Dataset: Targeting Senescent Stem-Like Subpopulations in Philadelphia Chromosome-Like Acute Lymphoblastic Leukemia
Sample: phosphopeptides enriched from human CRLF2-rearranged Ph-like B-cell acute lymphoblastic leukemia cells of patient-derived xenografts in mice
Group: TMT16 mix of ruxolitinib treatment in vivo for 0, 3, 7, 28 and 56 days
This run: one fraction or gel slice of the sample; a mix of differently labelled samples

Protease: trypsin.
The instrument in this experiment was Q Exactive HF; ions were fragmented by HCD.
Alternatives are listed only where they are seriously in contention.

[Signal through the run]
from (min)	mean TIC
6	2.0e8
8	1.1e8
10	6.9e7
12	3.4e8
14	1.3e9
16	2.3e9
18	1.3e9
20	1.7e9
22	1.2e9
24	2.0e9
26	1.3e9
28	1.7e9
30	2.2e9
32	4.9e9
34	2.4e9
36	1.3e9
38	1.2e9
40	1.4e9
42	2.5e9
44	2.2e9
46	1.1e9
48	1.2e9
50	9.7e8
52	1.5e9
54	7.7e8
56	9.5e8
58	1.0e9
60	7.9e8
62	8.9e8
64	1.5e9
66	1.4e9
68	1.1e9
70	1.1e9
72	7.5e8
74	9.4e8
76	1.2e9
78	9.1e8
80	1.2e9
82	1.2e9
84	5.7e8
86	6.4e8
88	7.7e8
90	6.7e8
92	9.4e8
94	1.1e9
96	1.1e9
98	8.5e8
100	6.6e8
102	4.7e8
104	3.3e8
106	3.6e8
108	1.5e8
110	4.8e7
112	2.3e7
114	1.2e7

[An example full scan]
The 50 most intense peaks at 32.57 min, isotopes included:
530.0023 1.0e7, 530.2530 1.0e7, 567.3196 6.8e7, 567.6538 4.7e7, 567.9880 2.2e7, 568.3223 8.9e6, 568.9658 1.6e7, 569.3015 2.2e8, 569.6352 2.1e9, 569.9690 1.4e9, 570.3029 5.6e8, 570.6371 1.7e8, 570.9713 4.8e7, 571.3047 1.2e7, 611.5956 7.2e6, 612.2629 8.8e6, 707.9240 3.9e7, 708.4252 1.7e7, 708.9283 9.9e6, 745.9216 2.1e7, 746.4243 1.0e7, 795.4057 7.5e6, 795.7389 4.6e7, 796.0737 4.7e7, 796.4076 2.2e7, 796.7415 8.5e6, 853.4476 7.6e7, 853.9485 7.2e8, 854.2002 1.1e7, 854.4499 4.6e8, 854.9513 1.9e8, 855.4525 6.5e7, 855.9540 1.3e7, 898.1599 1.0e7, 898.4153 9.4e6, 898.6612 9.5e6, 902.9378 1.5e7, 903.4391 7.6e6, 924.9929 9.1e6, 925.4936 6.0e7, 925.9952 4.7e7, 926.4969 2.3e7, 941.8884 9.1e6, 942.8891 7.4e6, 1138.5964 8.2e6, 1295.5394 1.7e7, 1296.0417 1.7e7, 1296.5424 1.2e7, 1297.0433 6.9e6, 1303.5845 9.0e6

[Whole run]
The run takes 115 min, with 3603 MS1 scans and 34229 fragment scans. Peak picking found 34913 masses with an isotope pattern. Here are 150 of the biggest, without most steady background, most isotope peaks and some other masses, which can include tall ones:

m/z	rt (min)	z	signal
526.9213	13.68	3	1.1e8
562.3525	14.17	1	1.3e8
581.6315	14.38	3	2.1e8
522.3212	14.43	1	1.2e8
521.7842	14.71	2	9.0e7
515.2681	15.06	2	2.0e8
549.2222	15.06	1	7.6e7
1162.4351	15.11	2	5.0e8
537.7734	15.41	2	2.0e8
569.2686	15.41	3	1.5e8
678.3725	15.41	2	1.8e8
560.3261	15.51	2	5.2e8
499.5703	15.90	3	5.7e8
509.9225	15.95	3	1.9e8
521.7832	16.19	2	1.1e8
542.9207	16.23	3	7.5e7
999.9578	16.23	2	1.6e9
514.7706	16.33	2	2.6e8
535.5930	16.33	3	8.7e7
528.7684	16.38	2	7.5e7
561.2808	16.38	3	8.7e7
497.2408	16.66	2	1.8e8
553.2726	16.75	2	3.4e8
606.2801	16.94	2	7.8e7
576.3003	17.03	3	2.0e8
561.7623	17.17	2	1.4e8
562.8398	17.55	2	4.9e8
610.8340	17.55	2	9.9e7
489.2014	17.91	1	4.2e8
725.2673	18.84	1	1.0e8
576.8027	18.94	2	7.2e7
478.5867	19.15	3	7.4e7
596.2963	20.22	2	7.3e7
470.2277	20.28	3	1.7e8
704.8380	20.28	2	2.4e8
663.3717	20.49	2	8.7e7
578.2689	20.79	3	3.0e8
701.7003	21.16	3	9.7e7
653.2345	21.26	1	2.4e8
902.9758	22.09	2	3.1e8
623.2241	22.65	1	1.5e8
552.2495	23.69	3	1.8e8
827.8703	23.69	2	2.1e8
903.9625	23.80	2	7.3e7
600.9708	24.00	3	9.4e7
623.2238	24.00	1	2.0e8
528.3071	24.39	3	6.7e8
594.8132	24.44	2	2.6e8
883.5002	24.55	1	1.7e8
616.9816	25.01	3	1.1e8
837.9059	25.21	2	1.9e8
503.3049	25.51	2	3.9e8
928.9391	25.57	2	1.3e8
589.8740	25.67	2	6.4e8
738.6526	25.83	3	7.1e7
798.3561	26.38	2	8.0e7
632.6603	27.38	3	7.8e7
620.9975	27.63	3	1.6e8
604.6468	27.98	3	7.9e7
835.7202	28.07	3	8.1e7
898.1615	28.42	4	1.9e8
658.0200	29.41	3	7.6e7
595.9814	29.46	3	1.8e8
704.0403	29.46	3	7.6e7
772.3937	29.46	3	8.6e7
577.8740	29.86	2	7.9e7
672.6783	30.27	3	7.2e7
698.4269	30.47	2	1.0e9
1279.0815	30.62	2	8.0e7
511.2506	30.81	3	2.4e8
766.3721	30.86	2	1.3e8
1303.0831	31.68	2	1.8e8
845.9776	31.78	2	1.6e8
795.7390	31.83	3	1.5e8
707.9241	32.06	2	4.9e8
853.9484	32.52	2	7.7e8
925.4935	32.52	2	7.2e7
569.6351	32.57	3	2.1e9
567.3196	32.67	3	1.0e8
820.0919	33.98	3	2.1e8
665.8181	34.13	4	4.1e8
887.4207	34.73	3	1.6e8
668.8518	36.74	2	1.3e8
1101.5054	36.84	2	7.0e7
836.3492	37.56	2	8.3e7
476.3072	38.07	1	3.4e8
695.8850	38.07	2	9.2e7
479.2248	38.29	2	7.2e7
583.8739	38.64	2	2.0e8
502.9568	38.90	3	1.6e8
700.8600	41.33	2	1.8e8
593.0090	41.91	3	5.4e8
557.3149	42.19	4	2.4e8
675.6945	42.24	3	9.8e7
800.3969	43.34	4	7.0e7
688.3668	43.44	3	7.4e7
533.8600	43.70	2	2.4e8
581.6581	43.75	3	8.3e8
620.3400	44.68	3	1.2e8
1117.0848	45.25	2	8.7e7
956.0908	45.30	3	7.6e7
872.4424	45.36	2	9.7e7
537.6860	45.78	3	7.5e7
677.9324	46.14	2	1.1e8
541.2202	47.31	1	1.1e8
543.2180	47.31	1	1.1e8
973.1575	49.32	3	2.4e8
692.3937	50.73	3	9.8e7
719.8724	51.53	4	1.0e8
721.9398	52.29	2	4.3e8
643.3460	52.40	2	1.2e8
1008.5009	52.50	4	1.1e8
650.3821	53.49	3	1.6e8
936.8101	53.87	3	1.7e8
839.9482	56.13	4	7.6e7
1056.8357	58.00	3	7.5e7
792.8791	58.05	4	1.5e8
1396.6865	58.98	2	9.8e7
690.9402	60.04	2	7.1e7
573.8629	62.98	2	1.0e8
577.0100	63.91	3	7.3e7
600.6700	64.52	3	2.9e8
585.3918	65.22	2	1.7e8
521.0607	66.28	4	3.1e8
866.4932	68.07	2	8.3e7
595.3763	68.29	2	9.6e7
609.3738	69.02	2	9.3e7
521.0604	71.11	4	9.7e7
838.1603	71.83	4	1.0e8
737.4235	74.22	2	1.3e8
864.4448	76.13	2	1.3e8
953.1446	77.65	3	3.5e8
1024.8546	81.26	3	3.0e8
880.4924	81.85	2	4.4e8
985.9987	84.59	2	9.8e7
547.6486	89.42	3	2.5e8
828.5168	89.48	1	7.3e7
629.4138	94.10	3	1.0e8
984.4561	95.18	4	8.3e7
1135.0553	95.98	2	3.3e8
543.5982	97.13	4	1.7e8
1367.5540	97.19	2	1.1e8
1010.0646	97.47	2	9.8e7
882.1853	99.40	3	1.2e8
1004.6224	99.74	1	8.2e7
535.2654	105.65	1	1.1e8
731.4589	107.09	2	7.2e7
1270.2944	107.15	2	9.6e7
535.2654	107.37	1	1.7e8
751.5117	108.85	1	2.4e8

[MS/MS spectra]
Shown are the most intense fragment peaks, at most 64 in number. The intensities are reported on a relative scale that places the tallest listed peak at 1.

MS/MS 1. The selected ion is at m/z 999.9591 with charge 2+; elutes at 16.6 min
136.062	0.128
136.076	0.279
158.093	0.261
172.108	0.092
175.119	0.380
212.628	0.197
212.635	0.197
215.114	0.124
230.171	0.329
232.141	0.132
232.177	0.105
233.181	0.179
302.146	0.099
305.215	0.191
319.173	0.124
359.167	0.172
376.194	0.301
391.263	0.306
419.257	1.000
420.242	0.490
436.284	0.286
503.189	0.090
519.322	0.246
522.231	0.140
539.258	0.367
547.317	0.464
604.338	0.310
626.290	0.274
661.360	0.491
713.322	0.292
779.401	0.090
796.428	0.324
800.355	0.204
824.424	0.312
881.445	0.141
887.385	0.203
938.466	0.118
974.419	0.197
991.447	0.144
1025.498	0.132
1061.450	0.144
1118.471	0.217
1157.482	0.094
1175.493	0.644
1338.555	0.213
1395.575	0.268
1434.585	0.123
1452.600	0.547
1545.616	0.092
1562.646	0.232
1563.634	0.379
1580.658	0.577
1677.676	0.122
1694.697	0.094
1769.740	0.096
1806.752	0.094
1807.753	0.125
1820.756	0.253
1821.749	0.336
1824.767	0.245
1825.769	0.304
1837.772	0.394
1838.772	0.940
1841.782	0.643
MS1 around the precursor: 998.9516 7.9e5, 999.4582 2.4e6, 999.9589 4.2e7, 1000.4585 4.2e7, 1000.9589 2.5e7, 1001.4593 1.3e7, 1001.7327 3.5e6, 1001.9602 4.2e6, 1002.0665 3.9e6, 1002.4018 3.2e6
Suggested sequence: (tmtpro)-NQGGYGGSSSSSSYGSGR, probability 0.99
What each peak is:
175.12 → y1 +R
232.14 → y2 +G
319.17 → y3 +S
376.19 → y4 +G
539.26 → y5 +Y
626.29 → y6 +S
713.32 → y7 +S
800.36 → y8 +S
887.39 → y9 +S
974.42 → y10 +S
1061.45 → y11 +S
1118.47 → y12 +G
1175.49 → y13 +G
1338.56 → y14 +Y
1395.58 → y15 +G
1452.60 → y16 +G
1580.66 → y17 +Q
419.26 → b1 +(tmtpro)-N
547.32 → b2 +Q
604.34 → b3 +G
661.36 → b4 +G
824.42 → b5 +Y
881.45 → b6 +G
938.47 → b7 +G
1025.50 → b8 +S
158.09 → y1-NH3
215.11 → y2-NH3
302.15 → y3-NH3
359.17 → y4-NH3
522.23 → y5-NH3
1157.48 → y13-H2O
1434.59 → y16-H2O
1562.65 → y17-H2O
1563.63 → y17-NH3
391.26 → a1
519.32 → a2
796.43 → a5
991.45 → prec-NH3++
136.08 → Imm-Y
305.22 → tag ion

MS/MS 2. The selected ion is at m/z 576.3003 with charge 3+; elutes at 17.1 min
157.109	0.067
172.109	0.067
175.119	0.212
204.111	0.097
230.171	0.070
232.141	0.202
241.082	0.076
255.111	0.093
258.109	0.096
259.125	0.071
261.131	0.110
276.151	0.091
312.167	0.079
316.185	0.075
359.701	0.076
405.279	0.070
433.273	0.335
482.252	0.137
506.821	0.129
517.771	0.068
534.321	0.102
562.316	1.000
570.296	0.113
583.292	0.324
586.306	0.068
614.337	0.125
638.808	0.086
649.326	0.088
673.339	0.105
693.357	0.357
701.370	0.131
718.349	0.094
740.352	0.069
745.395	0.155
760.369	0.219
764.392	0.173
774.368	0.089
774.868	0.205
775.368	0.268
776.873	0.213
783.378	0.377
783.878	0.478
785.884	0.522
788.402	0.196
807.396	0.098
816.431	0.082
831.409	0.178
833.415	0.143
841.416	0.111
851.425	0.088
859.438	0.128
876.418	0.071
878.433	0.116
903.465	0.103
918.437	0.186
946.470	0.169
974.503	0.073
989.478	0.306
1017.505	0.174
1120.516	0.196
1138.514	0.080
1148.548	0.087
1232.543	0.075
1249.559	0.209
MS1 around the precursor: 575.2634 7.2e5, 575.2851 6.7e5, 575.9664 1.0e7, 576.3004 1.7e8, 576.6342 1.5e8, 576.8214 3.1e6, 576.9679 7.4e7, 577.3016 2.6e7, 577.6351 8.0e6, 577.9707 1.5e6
Suggested sequence: (tmtpro)-QEMASASSSQR(me2)GR, probability 0.85
What each peak is:
175.12 → y1 +R
232.14 → y2 +G
316.19 → y5++ +SQR(me2)
359.70 → y6++ +S
482.25 → y9++ +SAS
517.77 → y10++ +A
583.29 → y11++ +M
433.27 → b1 +(tmtpro)-Q
562.32 → b2 +E
693.36 → b3 +M
764.39 → b4 +A
851.43 → b5 +S
157.11 → y1-H2O
614.34 → y5-NH3
701.37 → y6-NH3
788.40 → y7-NH3
859.44 → y8-NH3
946.47 → y9-NH3
1017.51 → y10-NH3
1148.55 → y11-NH3
638.81 → y12-H2O++
833.42 → b5-H2O
405.28 → a1
534.32 → a2
570.30 → prec-H2O+++

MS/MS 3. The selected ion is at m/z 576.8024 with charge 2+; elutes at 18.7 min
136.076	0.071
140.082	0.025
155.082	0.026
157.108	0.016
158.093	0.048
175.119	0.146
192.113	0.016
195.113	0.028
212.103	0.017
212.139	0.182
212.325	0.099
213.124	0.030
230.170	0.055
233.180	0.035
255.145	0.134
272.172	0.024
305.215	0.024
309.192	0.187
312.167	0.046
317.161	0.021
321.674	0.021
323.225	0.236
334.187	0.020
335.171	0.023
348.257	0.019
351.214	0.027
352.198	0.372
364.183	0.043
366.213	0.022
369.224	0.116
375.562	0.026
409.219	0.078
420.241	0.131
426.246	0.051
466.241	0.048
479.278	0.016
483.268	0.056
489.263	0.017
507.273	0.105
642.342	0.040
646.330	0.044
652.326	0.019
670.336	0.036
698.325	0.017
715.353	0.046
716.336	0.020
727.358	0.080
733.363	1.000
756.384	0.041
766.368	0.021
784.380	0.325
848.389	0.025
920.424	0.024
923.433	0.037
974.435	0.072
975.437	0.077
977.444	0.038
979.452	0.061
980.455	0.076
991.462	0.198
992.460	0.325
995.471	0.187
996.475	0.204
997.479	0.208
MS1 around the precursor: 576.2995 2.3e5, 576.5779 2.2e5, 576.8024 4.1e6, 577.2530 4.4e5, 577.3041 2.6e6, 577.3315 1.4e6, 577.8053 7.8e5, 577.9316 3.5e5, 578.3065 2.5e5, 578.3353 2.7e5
Suggested sequence: (tmtpro)-DSYGGPPR, probability 0.99
What each peak is:
175.12 → y1 +R
272.17 → y2 +P
369.22 → y3 +P
426.25 → y4 +G
483.27 → y5 +G
646.33 → y6 +Y
733.36 → y7 +S
420.24 → b1 +(tmtpro)-D
507.27 → b2 +S
670.34 → b3 +Y
727.36 → b4 +G
784.38 → b5 +G
157.11 → y1-H2O
158.09 → y1-NH3
255.15 → y2-NH3
351.21 → y3-H2O
352.20 → y3-NH3
409.22 → y4-NH3
466.24 → y5-NH3
715.35 → y7-H2O
716.34 → y7-NH3
489.26 → b2-H2O
652.33 → b3-H2O
766.37 → b5-H2O
479.28 → a2
642.34 → a3
756.38 → a5
155.08 → int GP
195.11 → int PP
212.10 → int GGP
136.08 → Imm-Y
305.22 → tag ion

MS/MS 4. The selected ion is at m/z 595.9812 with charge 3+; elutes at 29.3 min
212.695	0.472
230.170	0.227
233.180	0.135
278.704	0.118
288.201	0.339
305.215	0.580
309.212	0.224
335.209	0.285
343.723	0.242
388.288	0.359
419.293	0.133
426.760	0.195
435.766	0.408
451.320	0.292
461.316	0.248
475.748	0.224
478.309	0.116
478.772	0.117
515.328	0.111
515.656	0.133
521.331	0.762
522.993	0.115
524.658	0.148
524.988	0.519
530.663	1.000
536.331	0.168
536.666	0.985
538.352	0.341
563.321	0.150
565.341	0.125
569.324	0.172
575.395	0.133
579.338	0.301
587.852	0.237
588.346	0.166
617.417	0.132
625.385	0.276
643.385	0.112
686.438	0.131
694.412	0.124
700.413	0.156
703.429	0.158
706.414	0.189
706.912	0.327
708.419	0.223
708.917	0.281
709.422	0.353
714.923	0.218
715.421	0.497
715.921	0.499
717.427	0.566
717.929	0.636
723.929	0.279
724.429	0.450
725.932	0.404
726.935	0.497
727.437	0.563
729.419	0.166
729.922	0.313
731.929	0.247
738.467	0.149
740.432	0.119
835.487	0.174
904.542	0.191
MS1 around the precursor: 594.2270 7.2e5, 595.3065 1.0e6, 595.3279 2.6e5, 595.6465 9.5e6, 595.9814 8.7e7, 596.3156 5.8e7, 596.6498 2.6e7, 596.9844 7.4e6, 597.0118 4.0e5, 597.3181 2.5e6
Suggested sequence: (tmtpro)-RRS(ph)PS(ph)LSSK(tmtpro), probability 0.98
What each peak is:
451.32 → y1 +K(tmtpro)
538.35 → y2 +S
625.39 → y3 +S
738.47 → y4 +L
461.32 → b1 +(tmtpro)-R
617.42 → b2 +R
309.21 → b2++
521.33 → y2-NH3
904.54 → y6-H3PO4
686.44 → b3-H3PO4
343.72 → b3-H3PO4++
475.75 → b5-H3PO4++
563.32 → prec-H3PO4+++
305.22 → tag ion

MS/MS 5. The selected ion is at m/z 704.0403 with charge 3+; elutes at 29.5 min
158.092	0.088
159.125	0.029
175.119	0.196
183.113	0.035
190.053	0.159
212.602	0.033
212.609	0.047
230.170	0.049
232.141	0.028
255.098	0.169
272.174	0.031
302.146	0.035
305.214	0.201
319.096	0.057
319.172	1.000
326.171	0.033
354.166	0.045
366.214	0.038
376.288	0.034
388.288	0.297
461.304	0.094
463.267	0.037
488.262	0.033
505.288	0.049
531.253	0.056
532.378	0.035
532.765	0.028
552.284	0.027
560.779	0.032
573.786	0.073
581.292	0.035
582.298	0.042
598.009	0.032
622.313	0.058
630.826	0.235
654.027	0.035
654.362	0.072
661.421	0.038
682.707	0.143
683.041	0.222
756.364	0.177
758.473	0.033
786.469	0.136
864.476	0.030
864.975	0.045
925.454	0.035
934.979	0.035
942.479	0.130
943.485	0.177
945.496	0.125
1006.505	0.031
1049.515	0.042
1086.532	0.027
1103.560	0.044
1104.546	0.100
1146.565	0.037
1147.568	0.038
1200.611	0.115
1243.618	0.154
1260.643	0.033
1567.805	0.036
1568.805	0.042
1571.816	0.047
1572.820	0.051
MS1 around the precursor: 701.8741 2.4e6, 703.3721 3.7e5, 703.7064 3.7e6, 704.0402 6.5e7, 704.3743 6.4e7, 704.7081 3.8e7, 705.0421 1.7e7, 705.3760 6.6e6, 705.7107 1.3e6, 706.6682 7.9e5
Suggested sequence: (ac)-M(ox)EVK(tmtpro)PPPGRPQPDSGR, probability 0.99
What each peak is:
175.12 → y1 +R
232.14 → y2 +G
319.17 → y3 +S
531.25 → y5 +PD
756.36 → y7 +PQ
582.30 → y11++
1260.64 → y12 +P
630.83 → y12++
598.01 → y14+++ +VK(tmtpro)
190.05 → b1 +(ac)-M(ox)
319.10 → b2 +E
158.09 → y1-NH3
302.15 → y3-NH3
1049.52 → y10-NH3
1146.57 → y11-NH3
573.79 → y11-NH3++
1243.62 → y12-NH3
622.31 → y12-NH3++
255.10 → b2-CH4SO
354.17 → b3-CH4SO
786.47 → b4-CH4SO
682.71 → prec-CH4SO+++
505.29 → int PPPGR
532.38 → int VK(tmtpro)
661.42 → int EVK(tmtpro)
758.47 → int EVK(tmtpro)P
305.21 → tag ion
683.04 → prec-CH4SO+++ 13C
1147.57 → y11-NH3 13C

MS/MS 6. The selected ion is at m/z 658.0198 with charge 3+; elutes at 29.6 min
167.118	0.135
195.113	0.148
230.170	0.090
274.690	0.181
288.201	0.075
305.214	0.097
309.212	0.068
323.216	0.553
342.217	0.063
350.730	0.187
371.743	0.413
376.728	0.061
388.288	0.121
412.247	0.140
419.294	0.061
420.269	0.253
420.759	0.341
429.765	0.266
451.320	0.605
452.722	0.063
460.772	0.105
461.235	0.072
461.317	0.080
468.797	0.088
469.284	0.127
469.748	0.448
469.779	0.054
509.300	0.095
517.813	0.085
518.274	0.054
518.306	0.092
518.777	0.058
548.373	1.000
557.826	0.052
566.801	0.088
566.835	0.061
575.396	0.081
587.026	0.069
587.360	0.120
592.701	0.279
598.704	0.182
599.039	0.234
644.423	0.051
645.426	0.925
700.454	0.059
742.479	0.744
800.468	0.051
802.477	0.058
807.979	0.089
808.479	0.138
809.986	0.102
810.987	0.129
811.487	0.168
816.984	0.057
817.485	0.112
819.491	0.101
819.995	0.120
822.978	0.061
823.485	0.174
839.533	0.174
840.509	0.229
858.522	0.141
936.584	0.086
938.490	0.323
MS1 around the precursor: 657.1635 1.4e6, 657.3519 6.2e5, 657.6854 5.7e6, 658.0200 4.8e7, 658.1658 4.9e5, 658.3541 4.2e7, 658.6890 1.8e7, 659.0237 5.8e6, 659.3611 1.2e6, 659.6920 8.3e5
Suggested sequence: (tmtpro)-RRT(ph)AS(ph)PPPPPK(tmtpro), probability 0.99
What each peak is:
451.32 → y1 +K(tmtpro)
548.37 → y2 +P
274.69 → y2++
645.43 → y3 +P
323.22 → y3++
742.48 → y4 +P
371.74 → y4++
839.53 → y5 +P
420.27 → y5++
936.58 → y6 +P
468.80 → y6++
461.32 → b1 +(tmtpro)-R
309.21 → b2++ +R
700.45 → b3-H3PO4
350.73 → b3-H3PO4++
938.49 → b5-H3PO4
469.75 → b5-H3PO4++
518.27 → b6-H3PO4++
566.80 → b7-H3PO4++
167.12 → int PP-CO
195.11 → int PP
305.21 → tag ion
518.78 → b6-H3PO4++ 13C

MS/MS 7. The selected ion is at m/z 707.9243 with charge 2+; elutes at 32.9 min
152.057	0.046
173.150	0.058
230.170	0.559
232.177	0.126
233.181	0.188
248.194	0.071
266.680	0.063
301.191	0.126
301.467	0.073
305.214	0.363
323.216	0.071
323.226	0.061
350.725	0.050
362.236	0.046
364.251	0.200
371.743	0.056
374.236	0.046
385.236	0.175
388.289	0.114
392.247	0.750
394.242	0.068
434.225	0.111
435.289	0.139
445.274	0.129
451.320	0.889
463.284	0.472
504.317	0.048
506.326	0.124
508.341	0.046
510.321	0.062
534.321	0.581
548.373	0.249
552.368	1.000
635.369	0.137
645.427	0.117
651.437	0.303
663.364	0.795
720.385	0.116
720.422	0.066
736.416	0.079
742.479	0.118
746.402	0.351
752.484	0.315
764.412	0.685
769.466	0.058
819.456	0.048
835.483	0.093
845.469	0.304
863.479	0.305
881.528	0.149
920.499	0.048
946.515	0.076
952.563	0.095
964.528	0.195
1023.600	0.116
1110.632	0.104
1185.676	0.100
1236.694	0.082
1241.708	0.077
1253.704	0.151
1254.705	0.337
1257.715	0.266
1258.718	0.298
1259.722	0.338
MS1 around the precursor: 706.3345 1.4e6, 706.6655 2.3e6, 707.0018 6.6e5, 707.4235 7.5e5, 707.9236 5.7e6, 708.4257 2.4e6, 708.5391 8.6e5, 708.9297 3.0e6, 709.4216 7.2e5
Suggested sequence: (tmtpro)-SAAETVTK(tmtpro), probability 0.99
What each peak is:
451.32 → y1 +K(tmtpro)
552.37 → y2 +T
651.44 → y3 +V
752.48 → y4 +T
881.53 → y5 +E
952.56 → y6 +A
1023.60 → y7 +A
392.25 → b1 +(tmtpro)-S
463.28 → b2 +A
534.32 → b3 +A
663.36 → b4 +E
764.41 → b5 +T
863.48 → b6 +V
964.53 → b7 +T
445.27 → b2-H2O
746.40 → b5-H2O
845.47 → b6-H2O
946.52 → b7-H2O
364.25 → a1
435.29 → a2
506.33 → a3
635.37 → a4
736.42 → a5
835.48 → a6
305.21 → tag ion

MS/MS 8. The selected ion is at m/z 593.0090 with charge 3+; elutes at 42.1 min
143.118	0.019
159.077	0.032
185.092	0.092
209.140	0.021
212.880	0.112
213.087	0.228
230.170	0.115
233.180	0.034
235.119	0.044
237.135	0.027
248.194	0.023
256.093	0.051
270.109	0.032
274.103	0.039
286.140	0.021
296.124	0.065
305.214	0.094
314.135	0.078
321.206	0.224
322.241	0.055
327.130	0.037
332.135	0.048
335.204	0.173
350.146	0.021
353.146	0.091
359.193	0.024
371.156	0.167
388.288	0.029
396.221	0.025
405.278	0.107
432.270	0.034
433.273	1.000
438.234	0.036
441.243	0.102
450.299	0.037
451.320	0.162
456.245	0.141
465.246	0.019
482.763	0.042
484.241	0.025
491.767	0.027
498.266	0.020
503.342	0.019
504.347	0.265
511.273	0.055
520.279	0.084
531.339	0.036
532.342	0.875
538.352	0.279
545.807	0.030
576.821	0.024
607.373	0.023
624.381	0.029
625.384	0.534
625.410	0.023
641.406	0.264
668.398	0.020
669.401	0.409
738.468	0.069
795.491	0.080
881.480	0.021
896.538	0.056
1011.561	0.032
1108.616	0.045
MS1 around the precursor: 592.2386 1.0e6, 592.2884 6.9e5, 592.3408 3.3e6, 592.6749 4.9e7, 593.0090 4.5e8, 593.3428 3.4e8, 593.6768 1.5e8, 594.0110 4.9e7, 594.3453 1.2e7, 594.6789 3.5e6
Suggested sequence: (tmtpro)-QVHPDTGISSK(tmtpro), probability 0.99
What each peak is:
451.32 → y1 +K(tmtpro)
538.35 → y2 +S
625.38 → y3 +S
738.47 → y4 +I
795.49 → y5 +G
896.54 → y6 +T
1011.56 → y7 +D
1108.62 → y8 +P
433.27 → b1 +(tmtpro)-Q
532.34 → b2 +V
669.40 → b3 +H
335.20 → b3++
881.48 → b5 +PD
441.24 → b5++
491.77 → b6++ +T
520.28 → b7++ +G
576.82 → b8++ +I
607.37 → y3-H2O
545.81 → y8-H2O++
482.76 → b6-H2O++
511.27 → b7-H2O++
405.28 → a1
504.35 → a2
641.41 → a3
159.08 → int TG
185.09 → int PD-CO
209.14 → int VH-CO
213.09 → int PD
235.12 → int HP
237.14 → int VH
256.09 → int DTG-H2O
274.10 → int DTG
296.12 → int PDT-H2O
314.14 → int PDT
350.15 → int HPD
359.19 → int TGIS
371.16 → int PDTG
484.24 → int PDTGI
305.21 → tag ion

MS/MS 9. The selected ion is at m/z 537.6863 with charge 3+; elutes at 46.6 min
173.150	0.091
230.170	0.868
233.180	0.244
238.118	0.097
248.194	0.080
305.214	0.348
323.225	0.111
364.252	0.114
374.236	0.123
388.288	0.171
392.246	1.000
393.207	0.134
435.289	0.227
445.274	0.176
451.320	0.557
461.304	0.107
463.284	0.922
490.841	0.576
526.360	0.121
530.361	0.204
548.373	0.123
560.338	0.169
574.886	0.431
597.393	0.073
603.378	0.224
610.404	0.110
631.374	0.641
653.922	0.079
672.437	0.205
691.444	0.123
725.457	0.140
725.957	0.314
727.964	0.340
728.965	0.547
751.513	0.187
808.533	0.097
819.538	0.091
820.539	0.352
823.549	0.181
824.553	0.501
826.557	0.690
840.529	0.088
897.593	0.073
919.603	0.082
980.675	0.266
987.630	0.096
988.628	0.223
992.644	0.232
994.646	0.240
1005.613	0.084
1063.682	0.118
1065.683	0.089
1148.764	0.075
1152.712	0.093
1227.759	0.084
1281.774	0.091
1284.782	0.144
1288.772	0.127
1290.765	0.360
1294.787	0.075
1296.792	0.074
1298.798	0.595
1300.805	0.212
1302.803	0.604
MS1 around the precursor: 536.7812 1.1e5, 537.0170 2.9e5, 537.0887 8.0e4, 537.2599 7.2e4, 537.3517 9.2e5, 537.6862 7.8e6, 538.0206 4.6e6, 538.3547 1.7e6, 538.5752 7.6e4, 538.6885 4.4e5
Suggested sequence: (tmtpro)-SAPAPK(tmtpro)K(tmtpro), probability 0.99
What each peak is:
451.32 → y1 +K(tmtpro)
980.68 → y3 +PK(tmtpro)
490.84 → y3++
526.36 → y4++ +A
1148.76 → y5 +P
574.89 → y5++
610.40 → y6++ +A
392.25 → b1 +(tmtpro)-S
463.28 → b2 +A
560.34 → b3 +P
631.37 → b4 +A
445.27 → b2-H2O
364.25 → a1
435.29 → a2
603.38 → a4
305.21 → tag ion

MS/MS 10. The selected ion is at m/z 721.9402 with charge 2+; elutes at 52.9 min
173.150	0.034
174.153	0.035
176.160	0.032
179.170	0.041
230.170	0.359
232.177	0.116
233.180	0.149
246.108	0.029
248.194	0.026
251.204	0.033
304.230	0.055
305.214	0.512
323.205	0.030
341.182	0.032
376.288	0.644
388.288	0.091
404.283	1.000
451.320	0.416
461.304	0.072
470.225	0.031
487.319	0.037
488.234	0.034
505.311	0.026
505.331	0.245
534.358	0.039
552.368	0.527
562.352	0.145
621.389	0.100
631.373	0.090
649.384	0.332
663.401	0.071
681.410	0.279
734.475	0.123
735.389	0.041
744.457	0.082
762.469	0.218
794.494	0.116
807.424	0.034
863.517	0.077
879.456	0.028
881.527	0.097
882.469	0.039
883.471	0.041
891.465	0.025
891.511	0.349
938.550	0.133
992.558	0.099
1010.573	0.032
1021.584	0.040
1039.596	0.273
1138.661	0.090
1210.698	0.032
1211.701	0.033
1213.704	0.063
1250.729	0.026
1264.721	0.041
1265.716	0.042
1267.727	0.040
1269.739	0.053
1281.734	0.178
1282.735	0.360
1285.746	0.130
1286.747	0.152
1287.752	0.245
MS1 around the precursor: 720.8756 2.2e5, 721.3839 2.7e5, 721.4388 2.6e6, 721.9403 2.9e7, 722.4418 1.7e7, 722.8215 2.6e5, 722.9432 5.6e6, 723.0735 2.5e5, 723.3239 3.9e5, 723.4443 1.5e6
Suggested sequence: (tmtpro)-VSGTLETK(tmtpro), probability 0.95
What each peak is:
451.32 → y1 +K(tmtpro)
552.37 → y2 +T
681.41 → y3 +E
794.49 → y4 +L
1039.60 → y7 +SGT
404.28 → b1 +(tmtpro)-V
649.38 → b4 +SGT
762.47 → b5 +L
891.51 → b6 +E
992.56 → b7 +T
534.36 → y2-H2O
663.40 → y3-H2O
1021.58 → y7-H2O
631.37 → b4-H2O
744.46 → b5-H2O
376.29 → a1
621.39 → a4
734.48 → a5
863.52 → a6
246.11 → int SGT
305.21 → tag ion

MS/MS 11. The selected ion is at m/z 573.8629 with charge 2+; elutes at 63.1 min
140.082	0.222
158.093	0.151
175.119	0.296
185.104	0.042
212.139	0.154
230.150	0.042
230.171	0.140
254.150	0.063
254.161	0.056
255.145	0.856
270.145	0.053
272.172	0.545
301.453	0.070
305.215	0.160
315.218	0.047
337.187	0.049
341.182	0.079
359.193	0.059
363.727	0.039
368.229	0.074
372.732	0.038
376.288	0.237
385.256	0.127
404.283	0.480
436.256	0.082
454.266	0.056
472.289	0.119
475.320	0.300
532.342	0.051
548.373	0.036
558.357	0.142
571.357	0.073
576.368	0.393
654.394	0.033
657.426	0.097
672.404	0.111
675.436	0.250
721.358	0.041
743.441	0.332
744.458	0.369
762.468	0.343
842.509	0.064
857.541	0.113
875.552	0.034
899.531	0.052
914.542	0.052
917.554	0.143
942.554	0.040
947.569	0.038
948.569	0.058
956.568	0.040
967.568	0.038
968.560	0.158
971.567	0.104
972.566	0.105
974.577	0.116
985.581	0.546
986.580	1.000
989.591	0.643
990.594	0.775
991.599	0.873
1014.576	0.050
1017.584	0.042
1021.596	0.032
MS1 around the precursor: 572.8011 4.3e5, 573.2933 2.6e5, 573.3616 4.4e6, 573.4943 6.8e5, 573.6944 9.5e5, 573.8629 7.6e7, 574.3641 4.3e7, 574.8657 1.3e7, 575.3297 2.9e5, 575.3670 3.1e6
Suggested sequence: (tmtpro)-VATVSLPR, probability 0.99
What each peak is:
175.12 → y1 +R
272.17 → y2 +P
385.26 → y3 +L
472.29 → y4 +S
571.36 → y5 +V
672.40 → y6 +T
743.44 → y7 +A
404.28 → b1 +(tmtpro)-V
475.32 → b2 +A
576.37 → b3 +T
675.44 → b4 +V
762.47 → b5 +S
875.55 → b6 +L
158.09 → y1-NH3
254.16 → y2-H2O
255.15 → y2-NH3
368.23 → y3-NH3
654.39 → y6-H2O
558.36 → b3-H2O
657.43 → b4-H2O
744.46 → b5-H2O
857.54 → b6-H2O
376.29 → a1
548.37 → a3
359.19 → int ATVS
305.22 → tag ion

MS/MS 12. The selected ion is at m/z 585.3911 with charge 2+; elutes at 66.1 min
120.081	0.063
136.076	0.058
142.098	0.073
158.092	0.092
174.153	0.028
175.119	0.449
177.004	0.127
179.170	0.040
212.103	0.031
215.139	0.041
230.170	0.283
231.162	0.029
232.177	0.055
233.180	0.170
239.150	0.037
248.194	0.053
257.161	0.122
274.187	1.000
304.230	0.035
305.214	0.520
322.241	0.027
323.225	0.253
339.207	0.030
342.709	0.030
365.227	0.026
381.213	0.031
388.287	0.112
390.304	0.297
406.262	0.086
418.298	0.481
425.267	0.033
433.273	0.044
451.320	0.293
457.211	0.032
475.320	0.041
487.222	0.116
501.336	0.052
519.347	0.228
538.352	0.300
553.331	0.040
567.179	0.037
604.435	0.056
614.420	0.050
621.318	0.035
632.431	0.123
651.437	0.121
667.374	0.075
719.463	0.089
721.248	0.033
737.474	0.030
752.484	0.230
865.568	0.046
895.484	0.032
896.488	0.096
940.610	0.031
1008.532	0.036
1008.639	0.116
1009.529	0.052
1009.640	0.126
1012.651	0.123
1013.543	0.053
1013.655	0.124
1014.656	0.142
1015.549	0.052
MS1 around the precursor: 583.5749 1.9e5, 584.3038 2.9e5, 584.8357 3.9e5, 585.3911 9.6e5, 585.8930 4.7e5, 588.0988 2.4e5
Suggested sequence: (tmtpro)-TLLLLHR, probability 0.95
What each peak is:
175.12 → y1 +R
538.35 → y4 +LLH
651.44 → y5 +L
406.26 → b1 +(tmtpro)-T
519.35 → b2 +L
632.43 → b3 +L
158.09 → y1-NH3
501.34 → b2-H2O
614.42 → b3-H2O
604.44 → a3
305.21 → tag ion

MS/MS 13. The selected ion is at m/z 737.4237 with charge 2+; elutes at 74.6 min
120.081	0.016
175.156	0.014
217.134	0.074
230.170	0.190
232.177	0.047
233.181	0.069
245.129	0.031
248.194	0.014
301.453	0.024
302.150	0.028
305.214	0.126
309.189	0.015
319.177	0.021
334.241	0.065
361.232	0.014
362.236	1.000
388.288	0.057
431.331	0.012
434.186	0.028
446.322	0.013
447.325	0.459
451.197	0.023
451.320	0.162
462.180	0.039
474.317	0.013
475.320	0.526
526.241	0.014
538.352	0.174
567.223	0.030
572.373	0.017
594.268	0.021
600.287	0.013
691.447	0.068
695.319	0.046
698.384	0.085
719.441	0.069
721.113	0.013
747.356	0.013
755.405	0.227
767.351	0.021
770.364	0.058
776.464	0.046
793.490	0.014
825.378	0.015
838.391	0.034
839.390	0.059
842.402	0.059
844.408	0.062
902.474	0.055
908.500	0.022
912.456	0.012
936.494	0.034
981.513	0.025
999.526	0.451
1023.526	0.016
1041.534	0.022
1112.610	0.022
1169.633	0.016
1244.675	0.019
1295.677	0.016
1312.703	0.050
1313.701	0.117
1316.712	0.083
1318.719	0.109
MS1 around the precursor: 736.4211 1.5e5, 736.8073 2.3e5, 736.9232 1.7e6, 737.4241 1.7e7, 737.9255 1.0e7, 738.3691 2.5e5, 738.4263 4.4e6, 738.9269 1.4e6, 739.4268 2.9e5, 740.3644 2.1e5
Suggested sequence: (tmtpro)-GLPFGC(cam)SK(tmtpro), probability 0.99
What each peak is:
451.32 → y1 +K(tmtpro)
538.35 → y2 +S
698.38 → y3 +C(cam)
755.41 → y4 +G
902.47 → y5 +F
999.53 → y6 +P
1112.61 → y7 +L
362.24 → b1 +(tmtpro)-G
475.32 → b2 +L
572.37 → b3 +P
719.44 → b4 +F
776.46 → b5 +G
936.49 → b6 +C(cam)
1023.53 → b7 +S
981.51 → y6-H2O
334.24 → a1
447.33 → a2
691.45 → a4
908.50 → a6
217.13 → int PF-CO
245.13 → int PF
302.15 → int PFG
462.18 → int PFGC(cam)
120.08 → Imm-F
305.21 → tag ion

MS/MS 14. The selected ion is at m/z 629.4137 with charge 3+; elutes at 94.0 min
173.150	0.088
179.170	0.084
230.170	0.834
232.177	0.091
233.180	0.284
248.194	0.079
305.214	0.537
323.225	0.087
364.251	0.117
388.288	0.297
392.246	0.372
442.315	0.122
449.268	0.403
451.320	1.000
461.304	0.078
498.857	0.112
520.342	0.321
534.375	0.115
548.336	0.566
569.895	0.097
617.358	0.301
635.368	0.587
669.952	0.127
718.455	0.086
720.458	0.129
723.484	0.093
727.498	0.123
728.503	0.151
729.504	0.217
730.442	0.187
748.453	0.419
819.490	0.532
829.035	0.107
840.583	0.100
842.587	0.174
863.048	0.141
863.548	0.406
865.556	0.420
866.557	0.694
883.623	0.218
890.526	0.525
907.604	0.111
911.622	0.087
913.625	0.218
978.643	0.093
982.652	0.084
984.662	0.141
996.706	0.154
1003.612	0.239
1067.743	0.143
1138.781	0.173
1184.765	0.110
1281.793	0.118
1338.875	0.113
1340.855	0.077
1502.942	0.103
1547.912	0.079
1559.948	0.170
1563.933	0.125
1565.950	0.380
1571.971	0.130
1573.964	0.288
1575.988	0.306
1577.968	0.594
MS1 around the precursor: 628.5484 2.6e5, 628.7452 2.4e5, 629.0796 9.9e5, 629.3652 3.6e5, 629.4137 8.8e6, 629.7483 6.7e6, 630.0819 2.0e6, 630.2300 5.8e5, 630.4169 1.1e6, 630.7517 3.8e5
Suggested sequence: (tmtpro)-SGVSLAALK(tmtpro)K(tmtpro), probability 0.99
What each peak is:
451.32 → y1 +K(tmtpro)
883.62 → y2 +K(tmtpro)
442.32 → y2++
996.71 → y3 +L
498.86 → y3++
1067.74 → y4 +A
534.38 → y4++
1138.78 → y5 +A
569.90 → y5++
669.95 → y7++ +SL
392.25 → b1 +(tmtpro)-S
449.27 → b2 +G
548.34 → b3 +V
635.37 → b4 +S
748.45 → b5 +L
819.49 → b6 +A
890.53 → b7 +A
1003.61 → b8 +L
718.46 → b9++ +K(tmtpro)
617.36 → b4-H2O
730.44 → b5-H2O
364.25 → a1
520.34 → a3
720.46 → a5
305.21 → tag ion

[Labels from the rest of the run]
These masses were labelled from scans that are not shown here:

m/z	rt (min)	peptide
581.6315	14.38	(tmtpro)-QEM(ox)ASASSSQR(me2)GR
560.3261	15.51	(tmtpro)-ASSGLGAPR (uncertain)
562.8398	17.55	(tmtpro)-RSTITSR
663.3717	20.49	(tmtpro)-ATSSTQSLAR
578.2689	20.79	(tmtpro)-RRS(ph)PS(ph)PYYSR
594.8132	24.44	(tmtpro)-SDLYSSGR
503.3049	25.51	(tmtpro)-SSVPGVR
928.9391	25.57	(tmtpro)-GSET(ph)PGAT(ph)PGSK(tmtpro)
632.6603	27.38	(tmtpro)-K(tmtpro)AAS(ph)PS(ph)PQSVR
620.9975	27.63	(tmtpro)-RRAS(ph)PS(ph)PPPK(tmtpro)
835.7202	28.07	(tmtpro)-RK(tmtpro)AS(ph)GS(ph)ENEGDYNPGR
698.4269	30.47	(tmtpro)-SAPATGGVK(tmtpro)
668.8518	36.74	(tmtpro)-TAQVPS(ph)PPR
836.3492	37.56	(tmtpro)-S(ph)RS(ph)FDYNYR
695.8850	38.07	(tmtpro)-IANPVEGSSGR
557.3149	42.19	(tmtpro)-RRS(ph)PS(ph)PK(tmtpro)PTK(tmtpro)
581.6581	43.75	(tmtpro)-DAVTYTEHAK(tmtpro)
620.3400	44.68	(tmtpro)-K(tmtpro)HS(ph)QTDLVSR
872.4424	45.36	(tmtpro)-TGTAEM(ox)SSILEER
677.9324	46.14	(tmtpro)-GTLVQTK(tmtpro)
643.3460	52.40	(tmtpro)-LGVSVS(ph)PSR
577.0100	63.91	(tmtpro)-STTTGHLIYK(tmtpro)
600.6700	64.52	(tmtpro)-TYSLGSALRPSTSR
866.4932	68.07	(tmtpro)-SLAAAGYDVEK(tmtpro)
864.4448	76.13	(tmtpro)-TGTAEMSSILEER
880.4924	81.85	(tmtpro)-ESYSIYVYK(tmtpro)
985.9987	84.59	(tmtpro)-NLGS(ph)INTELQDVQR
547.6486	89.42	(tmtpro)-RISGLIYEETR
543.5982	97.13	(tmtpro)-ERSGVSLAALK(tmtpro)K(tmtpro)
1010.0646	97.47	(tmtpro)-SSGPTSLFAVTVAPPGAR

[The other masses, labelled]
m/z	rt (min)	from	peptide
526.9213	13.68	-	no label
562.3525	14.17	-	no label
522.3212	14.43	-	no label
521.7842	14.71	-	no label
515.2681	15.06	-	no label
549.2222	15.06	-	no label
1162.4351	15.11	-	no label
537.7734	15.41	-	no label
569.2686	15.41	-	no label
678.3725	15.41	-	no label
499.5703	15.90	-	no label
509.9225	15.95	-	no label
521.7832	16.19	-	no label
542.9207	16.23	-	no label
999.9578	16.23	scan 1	(tmtpro)-NQGGYGGSSSSSSYGSGR
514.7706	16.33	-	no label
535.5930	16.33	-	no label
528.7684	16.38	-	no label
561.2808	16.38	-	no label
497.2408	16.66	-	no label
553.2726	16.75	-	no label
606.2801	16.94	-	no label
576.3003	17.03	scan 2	(tmtpro)-QEMASASSSQR(me2)GR
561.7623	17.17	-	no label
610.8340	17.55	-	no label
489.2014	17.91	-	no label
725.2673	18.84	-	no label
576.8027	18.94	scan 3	(tmtpro)-DSYGGPPR
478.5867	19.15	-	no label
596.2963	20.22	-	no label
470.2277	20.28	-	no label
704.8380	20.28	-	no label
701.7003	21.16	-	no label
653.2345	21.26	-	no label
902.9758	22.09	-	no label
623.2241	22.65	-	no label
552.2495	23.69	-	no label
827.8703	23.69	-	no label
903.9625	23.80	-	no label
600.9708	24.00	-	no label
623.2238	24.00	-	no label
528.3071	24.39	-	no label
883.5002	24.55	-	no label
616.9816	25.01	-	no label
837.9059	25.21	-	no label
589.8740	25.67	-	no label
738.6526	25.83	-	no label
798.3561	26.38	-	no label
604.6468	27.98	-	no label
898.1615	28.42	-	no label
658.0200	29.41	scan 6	(tmtpro)-RRT(ph)AS(ph)PPPPPK(tmtpro)
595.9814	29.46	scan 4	(tmtpro)-RRS(ph)PS(ph)LSSK(tmtpro)
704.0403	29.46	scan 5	(ac)-M(ox)EVK(tmtpro)PPPGRPQPDSGR
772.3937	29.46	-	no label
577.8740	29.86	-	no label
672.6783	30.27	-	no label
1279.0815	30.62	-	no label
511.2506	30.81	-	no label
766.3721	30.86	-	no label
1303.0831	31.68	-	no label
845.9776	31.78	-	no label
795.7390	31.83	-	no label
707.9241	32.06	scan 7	(tmtpro)-SAAETVTK(tmtpro)
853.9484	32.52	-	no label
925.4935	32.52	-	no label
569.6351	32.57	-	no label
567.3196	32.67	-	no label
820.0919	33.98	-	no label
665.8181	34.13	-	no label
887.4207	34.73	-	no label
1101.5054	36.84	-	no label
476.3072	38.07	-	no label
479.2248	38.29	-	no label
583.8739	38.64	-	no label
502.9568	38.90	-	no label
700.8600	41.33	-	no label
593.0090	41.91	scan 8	(tmtpro)-QVHPDTGISSK(tmtpro)
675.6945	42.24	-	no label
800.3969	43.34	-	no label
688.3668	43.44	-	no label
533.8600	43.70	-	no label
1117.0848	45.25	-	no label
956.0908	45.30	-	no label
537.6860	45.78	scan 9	(tmtpro)-SAPAPK(tmtpro)K(tmtpro)
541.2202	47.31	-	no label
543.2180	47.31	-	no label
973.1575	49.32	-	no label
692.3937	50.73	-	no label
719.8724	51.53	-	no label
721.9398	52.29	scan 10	(tmtpro)-VSGTLETK(tmtpro)
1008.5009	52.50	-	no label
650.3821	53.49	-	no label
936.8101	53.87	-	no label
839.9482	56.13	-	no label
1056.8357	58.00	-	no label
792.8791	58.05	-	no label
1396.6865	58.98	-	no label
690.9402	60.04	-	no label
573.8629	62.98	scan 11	(tmtpro)-VATVSLPR
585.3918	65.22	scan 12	(tmtpro)-TLLLLHR
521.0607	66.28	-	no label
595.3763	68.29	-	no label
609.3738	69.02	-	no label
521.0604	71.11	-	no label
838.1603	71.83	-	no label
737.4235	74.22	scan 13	(tmtpro)-GLPFGC(cam)SK(tmtpro)
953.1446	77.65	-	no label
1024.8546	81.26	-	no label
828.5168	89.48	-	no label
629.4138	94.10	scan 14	(tmtpro)-SGVSLAALK(tmtpro)K(tmtpro)
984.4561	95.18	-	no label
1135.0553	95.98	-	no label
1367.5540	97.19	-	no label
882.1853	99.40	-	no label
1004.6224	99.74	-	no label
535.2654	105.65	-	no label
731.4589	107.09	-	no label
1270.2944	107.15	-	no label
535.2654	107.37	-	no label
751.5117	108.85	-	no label